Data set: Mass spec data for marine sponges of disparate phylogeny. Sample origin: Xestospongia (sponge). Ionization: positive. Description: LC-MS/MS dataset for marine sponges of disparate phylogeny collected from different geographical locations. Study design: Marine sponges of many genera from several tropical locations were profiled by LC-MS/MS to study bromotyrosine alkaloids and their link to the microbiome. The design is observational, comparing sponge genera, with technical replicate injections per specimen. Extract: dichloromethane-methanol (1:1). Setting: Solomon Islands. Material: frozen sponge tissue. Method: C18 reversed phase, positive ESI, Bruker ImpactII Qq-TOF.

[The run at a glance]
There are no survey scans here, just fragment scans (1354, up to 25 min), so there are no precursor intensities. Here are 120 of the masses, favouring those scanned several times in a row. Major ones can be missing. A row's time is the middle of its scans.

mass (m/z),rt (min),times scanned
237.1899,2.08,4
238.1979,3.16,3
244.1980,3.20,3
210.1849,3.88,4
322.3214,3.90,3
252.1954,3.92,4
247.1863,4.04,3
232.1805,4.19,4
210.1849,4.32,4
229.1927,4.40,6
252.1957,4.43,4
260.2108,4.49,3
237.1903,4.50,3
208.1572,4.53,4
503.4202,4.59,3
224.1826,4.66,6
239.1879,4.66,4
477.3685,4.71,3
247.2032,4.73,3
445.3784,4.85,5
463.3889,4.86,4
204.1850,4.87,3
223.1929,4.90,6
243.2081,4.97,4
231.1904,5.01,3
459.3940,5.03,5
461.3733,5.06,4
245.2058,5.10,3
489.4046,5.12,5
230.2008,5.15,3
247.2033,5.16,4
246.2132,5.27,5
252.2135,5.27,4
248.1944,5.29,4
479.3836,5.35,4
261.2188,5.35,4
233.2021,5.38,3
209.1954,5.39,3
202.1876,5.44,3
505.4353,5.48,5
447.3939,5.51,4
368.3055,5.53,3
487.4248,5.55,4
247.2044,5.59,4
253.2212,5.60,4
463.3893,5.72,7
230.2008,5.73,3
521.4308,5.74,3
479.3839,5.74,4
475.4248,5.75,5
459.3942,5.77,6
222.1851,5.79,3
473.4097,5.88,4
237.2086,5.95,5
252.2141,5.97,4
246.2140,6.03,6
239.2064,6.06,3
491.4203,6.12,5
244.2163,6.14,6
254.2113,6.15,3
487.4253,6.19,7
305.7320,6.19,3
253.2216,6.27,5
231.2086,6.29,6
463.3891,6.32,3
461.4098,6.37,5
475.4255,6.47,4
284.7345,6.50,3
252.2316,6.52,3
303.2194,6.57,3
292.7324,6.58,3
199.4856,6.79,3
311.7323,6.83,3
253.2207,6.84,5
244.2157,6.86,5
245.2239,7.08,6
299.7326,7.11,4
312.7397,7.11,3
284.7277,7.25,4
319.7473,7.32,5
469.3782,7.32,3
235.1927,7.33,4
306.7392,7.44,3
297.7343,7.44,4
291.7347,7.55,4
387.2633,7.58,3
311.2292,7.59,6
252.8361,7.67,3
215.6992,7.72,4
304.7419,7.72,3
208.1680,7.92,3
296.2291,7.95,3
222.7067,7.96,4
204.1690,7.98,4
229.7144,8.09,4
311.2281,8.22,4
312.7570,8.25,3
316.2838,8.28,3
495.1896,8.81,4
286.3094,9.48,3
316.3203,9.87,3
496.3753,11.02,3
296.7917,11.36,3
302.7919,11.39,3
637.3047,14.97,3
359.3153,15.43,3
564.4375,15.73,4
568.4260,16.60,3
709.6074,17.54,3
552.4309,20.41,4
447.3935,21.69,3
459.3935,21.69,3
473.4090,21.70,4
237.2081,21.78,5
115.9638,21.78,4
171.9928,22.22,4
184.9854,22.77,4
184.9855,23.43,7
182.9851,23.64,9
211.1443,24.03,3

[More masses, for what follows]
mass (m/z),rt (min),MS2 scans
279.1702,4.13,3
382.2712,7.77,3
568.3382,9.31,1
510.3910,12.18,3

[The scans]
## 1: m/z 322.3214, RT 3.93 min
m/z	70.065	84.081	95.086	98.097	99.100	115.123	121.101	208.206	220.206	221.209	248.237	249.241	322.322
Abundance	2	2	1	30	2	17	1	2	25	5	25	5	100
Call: [M+H]+ of C20H39N3; best candidate, uncertain: NCCCNCCCN1CCCCC=CCCC=CCCCC1.
Structure candidates for C20H39N3 [M+H]+, most likely first: 0.60 NCCCNCCCN1CCCCC=CCCC=CCCCC1; 0.40 none of these
Peak assignments: 70.065: C4H8N+; 84.081: C5H10N+; 95.086: C7H11+; 98.097: C6H12N+; 115.123: C6H15N2+; 121.101: C9H13+; 208.206: C14H26N+; 220.206: C15H26N+; 248.237: C17H30N+ (C3H10N2 lost); 322.322: precursor

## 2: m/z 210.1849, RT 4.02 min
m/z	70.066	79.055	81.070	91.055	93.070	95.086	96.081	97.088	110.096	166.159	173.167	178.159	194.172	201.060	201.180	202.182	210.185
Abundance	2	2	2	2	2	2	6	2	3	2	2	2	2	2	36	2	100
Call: Ion C13H24NO+, likely [M+H]+ of C13H23NO; structure open.

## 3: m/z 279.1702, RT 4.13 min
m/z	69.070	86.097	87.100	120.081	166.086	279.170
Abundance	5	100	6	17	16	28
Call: Neutral formula C15H22N2O3 ([M+H]+); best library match H-Leu-Phe-OH, SMILES CC(C)CC(N)C(=O)NC(Cc1ccccc1)C(=O)O. No standard was run, so an isomer is possible.
Peak assignments: 69.070: C5H9+; 86.097: C5H12N+; 120.081: C8H10N+; 166.086: C9H12NO2+; 279.170: precursor

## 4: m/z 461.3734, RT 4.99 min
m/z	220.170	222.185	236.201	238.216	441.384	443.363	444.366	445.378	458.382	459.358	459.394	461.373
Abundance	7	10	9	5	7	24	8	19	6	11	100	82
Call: Ion C28H49N2O3+, likely [M+H]+ of C28H48N2O3; structure open.

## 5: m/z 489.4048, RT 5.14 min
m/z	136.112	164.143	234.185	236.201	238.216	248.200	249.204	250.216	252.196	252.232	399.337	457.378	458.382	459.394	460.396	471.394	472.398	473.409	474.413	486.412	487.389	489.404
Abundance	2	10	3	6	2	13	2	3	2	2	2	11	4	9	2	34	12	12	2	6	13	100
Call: Ion C30H53N2O3+, likely [M+H]+ of C30H52N2O3; structure open.
Peak assignments: 136.112: C9H14N+; 164.143: C11H18N+; 234.185: C15H24NO+; 236.201: C15H26NO+; 238.216: C15H28NO+; 248.200: C16H26NO+; 250.216: C16H28NO+; 252.196: C15H26NO2+; 252.232: C16H30NO+; 399.337: C26H43N2O+ (C4H10O2 lost); 457.378: C29H49N2O2+ (CH4O lost); 459.394: C29H51N2O2+ (CH2O lost); 471.394: C30H51N2O2+ (H2O lost); 489.404: precursor

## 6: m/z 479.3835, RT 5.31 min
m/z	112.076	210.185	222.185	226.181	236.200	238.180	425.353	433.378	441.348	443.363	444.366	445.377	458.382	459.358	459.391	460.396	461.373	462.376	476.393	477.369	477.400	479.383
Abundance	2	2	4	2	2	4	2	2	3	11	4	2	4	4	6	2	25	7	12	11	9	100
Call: Ion C28H51N2O4+, likely [M+H]+ of C28H50N2O4; structure open.

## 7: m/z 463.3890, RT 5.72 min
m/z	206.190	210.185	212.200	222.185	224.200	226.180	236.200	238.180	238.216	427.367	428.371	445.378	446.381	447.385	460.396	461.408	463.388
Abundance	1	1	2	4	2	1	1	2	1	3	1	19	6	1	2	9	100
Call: Ion C28H51N2O3+, likely [M+H]+ of C28H50N2O3; structure open.
Peak assignments: 206.190: C14H24N+; 210.185: C13H24NO+; 212.200: C13H26NO+; 222.185: C14H24NO+; 224.200: C14H26NO+; 226.180: C13H24NO2+; 236.200: C15H26NO+; 238.180: C14H24NO2+; 238.216: C15H28NO+; 427.367: C28H47N2O+ (2 H2O lost); 445.378: C28H49N2O2+ (H2O lost); 463.388: precursor

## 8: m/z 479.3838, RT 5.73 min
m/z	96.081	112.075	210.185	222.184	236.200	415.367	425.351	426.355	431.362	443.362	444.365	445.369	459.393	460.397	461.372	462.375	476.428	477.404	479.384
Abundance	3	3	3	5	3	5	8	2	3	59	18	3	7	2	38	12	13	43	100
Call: Ion C28H51N2O4+, likely [M+H]+ of C28H50N2O4; structure open.
Peak assignments: 96.081: C6H10N+; 112.075: C6H10NO+; 210.185: C13H24NO+; 222.184: C14H24NO+; 236.200: C15H26NO+; 415.367: C27H47N2O+ (CH2O2 + H2O lost); 425.351: C28H45N2O+ (3 H2O lost); 431.362: C27H47N2O2+ (CH4O2 lost); 443.362: C28H47N2O2+ (2 H2O lost); 461.372: C28H49N2O3+ (H2O lost); 479.384: precursor

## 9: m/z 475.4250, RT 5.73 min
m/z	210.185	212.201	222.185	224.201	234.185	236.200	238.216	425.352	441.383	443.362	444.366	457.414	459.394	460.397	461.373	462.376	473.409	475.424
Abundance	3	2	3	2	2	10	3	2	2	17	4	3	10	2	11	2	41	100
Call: Ion C30H55N2O2+, likely [M+H]+ of C30H54N2O2; structure open.

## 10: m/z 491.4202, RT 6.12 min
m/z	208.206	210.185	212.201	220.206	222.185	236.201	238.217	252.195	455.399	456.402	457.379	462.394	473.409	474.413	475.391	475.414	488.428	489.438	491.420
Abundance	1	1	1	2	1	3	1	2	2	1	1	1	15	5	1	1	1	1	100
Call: Ion C30H55N2O3+, likely [M+H]+ of C30H54N2O3; structure open.
Peak assignments: 208.206: C14H26N+; 210.185: C13H24NO+; 212.201: C13H26NO+; 220.206: C15H26N+; 222.185: C14H24NO+; 236.201: C15H26NO+; 238.217: C15H28NO+; 252.195: C15H26NO2+; 455.399: C30H51N2O+ (2 H2O lost); 457.379: C29H49N2O2+; 462.394: C29H52NO3+ (CH3N lost); 473.409: C30H53N2O2+ (H2O lost); 475.391: C29H51N2O3+ (CH4 lost); 491.420: precursor

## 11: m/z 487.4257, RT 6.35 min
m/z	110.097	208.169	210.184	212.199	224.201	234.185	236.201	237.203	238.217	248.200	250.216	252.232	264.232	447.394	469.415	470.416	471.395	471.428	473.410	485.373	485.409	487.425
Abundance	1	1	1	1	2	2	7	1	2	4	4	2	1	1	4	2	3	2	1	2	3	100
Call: Ion C31H55N2O2+, likely [M+H]+ of C31H54N2O2; structure open.
Peak assignments: 110.097: C7H12N+; 208.169: C13H22NO+; 210.184: C13H24NO+; 212.199: C13H26NO+; 224.201: C14H26NO+; 234.185: C15H24NO+; 236.201: C15H26NO+; 238.217: C15H28NO+; 248.200: C16H26NO+; 250.216: C16H28NO+; 252.232: C16H30NO+; 264.232: C17H30NO+; 447.394: C28H51N2O2+ (C3H4 lost); 469.415: C31H53N2O+ (H2O lost); 471.395: C30H51N2O2+ (CH4 lost); 473.410: C30H53N2O2+ (CH2 lost); 487.425: precursor

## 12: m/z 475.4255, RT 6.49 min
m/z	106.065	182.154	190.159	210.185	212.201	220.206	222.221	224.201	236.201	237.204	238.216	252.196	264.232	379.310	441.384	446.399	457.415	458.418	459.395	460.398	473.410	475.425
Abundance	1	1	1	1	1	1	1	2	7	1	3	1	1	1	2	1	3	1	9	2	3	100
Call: Ion C30H55N2O2+, likely [M+H]+ of C30H54N2O2; structure open.
Peak assignments: 106.065: C7H8N+; 182.154: C11H20NO+; 190.159: C13H20N+; 210.185: C13H24NO+; 212.201: C13H26NO+; 220.206: C15H26N+; 222.221: C15H28N+; 224.201: C14H26NO+; 236.201: C15H26NO+; 238.216: C15H28NO+; 252.196: C15H26NO2+; 264.232: C17H30NO+; 441.384: C29H49N2O+; 446.399: C29H52NO2+ (CH3N lost); 457.415: C30H53N2O+ (H2O lost); 459.395: C29H51N2O2+ (CH4 lost); 475.425: precursor

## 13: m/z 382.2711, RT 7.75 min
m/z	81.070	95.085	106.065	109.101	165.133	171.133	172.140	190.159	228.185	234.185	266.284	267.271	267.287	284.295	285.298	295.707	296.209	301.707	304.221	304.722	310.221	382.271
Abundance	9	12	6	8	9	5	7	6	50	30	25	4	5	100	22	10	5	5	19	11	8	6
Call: Likely the lipid SPBP 18:0;O2 (C18H40NO5P, [M+H]+).
Peak assignments: 81.070: C6H9+; 95.085: C7H11+; 106.065: C7H8N+; 109.101: C8H13+; 190.159: C13H20N+; 234.185: C15H24NO+; 284.295: C18H38NO+ (H3PO4 lost); 382.271: precursor

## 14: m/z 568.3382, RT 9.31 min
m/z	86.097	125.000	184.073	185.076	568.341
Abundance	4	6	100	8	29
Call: Likely the lipid LPC 22:6 (C30H50NO7P, [M+H]+).
Peak assignments: 86.097: C5H12N+; 125.000: C2H6O4P+; 184.073: C5H15NO4P+; 568.341: precursor

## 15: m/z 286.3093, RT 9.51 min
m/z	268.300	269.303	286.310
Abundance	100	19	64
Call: [M+H]+ of C18H39NO; a weak lead is 1-aminooctadecan-4-ol, CCCCCCCCCCCCCCC(O)CCCN or something close to it.
Peak assignments: 268.300: C18H38N+ (H2O lost); 286.310: precursor

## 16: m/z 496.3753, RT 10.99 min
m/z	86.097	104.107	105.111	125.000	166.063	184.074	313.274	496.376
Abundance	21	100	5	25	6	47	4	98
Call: Likely the lipid LPC O-17:0 (C25H54NO6P, [M+H]+).
Peak assignments: 86.097: C5H12N+; 104.107: C5H14NO+; 125.000: C2H6O4P+; 166.063: C5H13NO3P+; 184.074: C5H15NO4P+; 313.274: C19H37O3+; 496.376: precursor

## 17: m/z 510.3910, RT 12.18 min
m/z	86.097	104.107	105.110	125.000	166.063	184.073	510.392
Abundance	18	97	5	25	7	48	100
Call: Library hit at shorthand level: LPC O-18:0 | C26H56NO6P | [M+H]+.
Peak assignments: 86.097: C5H12N+; 104.107: C5H14NO+; 125.000: C2H6O4P+; 166.063: C5H13NO3P+; 184.073: C5H15NO4P+; 510.392: precursor

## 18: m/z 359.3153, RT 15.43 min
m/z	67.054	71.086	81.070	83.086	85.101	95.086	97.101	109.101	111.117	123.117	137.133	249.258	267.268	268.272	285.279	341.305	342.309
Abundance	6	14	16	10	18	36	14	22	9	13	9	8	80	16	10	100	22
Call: C21H42O4, [M+H]+: MG 18:0 or an isomer (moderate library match).
Peak assignments: 67.054: C5H7+; 71.086: C5H11+; 81.070: C6H9+; 83.086: C6H11+; 85.101: C6H13+; 95.086: C7H11+; 97.101: C7H13+; 109.101: C8H13+; 111.117: C8H15+; 123.117: C9H15+; 137.133: C10H17+; 249.258: C18H33+; 267.268: C18H35O+ (C3H8O3 lost); 285.279: C18H37O2+ (C3H6O2 lost); 341.305: C21H41O3+ (H2O lost)

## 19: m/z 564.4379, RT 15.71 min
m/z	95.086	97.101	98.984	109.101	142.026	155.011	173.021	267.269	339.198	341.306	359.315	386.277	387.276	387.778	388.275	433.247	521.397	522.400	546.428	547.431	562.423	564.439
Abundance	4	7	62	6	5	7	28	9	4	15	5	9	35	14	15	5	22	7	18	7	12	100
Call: Tentatively the lipid LPE O-25:1 (C30H62NO6P, [M+H]+).
Peak assignments: 95.086: C7H11+; 97.101: C7H13+; 98.984: H4O4P+; 109.101: C8H13+; 142.026: C2H9NO4P+; 155.011: C3H8O5P+; 173.021: C3H10O6P+; 267.269: C18H35O+; 341.306: C21H41O3+; 521.397: C28H58O6P+ (C2H5N lost); 546.428: C30H61NO5P+ (H2O lost); 564.439: precursor

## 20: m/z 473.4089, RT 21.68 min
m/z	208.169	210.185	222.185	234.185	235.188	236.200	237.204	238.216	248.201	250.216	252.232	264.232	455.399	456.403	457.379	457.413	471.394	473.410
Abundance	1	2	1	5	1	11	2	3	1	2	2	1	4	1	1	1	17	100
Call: Ion C30H53N2O2+, likely [M+H]+ of C30H52N2O2; structure open.
Structure candidates for C30H52N2O2 [M+H]+, most likely first: 0.22 CC1CN2CCCC3CCCCCCC4OC5C(CCCCCC(C1=O)C32)CCCN5CC4C; 0.78 none of these
Peak assignments: 208.169: C13H22NO+; 210.185: C13H24NO+; 222.185: C14H24NO+; 234.185: C15H24NO+; 236.200: C15H26NO+; 238.216: C15H28NO+; 248.201: C16H26NO+; 250.216: C16H28NO+; 252.232: C16H30NO+; 264.232: C17H30NO+; 455.399: C30H51N2O+ (H2O lost); 457.379: C29H49N2O2+ (CH4 lost); 473.410: precursor

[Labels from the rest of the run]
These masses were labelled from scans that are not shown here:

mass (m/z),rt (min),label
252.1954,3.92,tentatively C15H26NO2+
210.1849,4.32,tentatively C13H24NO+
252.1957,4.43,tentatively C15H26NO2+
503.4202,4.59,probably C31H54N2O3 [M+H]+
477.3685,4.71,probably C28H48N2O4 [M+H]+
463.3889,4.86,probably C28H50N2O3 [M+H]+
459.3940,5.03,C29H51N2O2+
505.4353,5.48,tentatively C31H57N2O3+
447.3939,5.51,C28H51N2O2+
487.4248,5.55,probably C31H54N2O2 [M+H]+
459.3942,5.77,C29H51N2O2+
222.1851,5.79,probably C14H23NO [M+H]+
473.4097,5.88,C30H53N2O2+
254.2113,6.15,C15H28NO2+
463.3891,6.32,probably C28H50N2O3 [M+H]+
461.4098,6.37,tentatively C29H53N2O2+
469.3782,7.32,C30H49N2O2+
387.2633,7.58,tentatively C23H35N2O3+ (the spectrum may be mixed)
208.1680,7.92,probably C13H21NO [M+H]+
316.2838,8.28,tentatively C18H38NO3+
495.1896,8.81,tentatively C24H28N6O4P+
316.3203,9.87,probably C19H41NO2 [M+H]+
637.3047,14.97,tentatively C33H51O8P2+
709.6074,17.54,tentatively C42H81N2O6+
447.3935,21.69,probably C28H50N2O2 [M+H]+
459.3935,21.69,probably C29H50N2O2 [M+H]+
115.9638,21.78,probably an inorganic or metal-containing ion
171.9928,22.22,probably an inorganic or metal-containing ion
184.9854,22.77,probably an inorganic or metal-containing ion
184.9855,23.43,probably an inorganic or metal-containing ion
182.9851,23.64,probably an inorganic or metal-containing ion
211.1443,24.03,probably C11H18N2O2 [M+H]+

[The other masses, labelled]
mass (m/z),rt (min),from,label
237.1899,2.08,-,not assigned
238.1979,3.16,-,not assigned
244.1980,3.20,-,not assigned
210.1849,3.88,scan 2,probably C13H23NO [M+H]+
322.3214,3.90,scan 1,"tentatively NCCCNCCCN1CCCCC=CCCC=CCCCC1, C20H39N3 [M+H]+"
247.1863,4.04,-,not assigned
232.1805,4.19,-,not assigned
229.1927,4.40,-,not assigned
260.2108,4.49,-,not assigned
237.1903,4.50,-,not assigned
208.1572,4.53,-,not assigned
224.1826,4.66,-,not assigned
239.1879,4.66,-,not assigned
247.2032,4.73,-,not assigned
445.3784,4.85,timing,probably [M+H-H2O]+ of the molecule that gives 463.3889 (C28H50N2O3)
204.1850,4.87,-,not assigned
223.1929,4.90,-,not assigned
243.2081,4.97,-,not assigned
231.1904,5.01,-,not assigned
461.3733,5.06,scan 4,probably C28H48N2O3 [M+H]+
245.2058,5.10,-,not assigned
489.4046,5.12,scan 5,probably C30H52N2O3 [M+H]+
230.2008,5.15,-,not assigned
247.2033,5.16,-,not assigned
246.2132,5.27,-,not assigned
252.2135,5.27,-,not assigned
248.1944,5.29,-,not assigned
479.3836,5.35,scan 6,probably C28H50N2O4 [M+H]+
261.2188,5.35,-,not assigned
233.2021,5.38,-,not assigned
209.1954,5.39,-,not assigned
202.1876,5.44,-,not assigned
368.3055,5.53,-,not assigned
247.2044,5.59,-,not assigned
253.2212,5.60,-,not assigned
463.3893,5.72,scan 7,probably C28H50N2O3 [M+H]+
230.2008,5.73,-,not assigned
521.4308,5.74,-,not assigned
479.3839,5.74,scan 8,probably C28H50N2O4 [M+H]+
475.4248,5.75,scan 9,probably C30H54N2O2 [M+H]+
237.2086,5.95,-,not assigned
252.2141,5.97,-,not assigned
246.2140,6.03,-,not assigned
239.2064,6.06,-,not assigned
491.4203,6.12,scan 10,probably C30H54N2O3 [M+H]+
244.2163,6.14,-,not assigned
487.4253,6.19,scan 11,probably C31H54N2O2 [M+H]+
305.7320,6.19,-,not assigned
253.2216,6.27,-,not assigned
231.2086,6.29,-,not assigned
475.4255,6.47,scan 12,probably C30H54N2O2 [M+H]+
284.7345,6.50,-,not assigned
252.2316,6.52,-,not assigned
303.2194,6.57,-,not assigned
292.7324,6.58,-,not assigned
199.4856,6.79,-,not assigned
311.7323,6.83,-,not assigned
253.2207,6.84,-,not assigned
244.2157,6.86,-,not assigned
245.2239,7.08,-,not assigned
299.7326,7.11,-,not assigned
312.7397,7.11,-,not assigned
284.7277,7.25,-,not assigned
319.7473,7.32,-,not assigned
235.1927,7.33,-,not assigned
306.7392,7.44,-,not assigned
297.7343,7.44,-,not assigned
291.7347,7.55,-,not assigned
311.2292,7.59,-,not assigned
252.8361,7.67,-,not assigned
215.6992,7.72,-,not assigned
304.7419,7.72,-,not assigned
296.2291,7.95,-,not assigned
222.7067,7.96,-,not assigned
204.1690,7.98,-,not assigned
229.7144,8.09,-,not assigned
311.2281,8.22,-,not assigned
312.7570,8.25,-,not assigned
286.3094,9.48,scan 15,"tentatively 1-aminooctadecan-4-ol or an isomer, C18H39NO [M+H]+"
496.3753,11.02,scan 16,"likely LPC O-17:0, C25H54NO6P [M+H]+"
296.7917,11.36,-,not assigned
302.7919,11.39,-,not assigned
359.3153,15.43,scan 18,"tentatively MG 18:0 or an isomer, C21H42O4 [M+H]+"
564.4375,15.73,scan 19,"tentatively LPE O-25:1, C30H62NO6P [M+H]+"
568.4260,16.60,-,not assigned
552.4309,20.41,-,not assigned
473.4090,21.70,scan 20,probably C30H52N2O2 [M+H]+
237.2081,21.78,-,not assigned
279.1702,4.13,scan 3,"putatively H-Leu-Phe-OH or an isomer, C15H22N2O3 [M+H]+"
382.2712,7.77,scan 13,"likely SPBP 18:0;O2, C18H40NO5P [M+H]+"
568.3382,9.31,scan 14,"likely LPC 22:6, C30H50NO7P [M+H]+"
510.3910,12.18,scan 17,"putatively LPC O-18:0, C26H56NO6P [M+H]+"

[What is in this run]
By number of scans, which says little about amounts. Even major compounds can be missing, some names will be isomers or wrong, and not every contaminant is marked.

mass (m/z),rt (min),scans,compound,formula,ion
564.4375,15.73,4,tentatively LPE O-25:1,C30H62NO6P,[M+H]+
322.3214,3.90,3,tentatively NCCCNCCCN1CCCCC=CCCC=CCCCC1,C20H39N3,[M+H]+
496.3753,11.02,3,likely LPC O-17:0,C25H54NO6P,[M+H]+
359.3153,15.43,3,tentatively MG 18:0 or an isomer,C21H42O4,[M+H]+
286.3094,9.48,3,tentatively 1-aminooctadecan-4-ol or an isomer,C18H39NO,[M+H]+
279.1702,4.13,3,putatively H-Leu-Phe-OH or an isomer,C15H22N2O3,[M+H]+
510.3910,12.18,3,putatively LPC O-18:0,C26H56NO6P,[M+H]+
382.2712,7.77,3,likely SPBP 18:0;O2,C18H40NO5P,[M+H]+
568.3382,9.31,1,likely LPC 22:6,C30H50NO7P,[M+H]+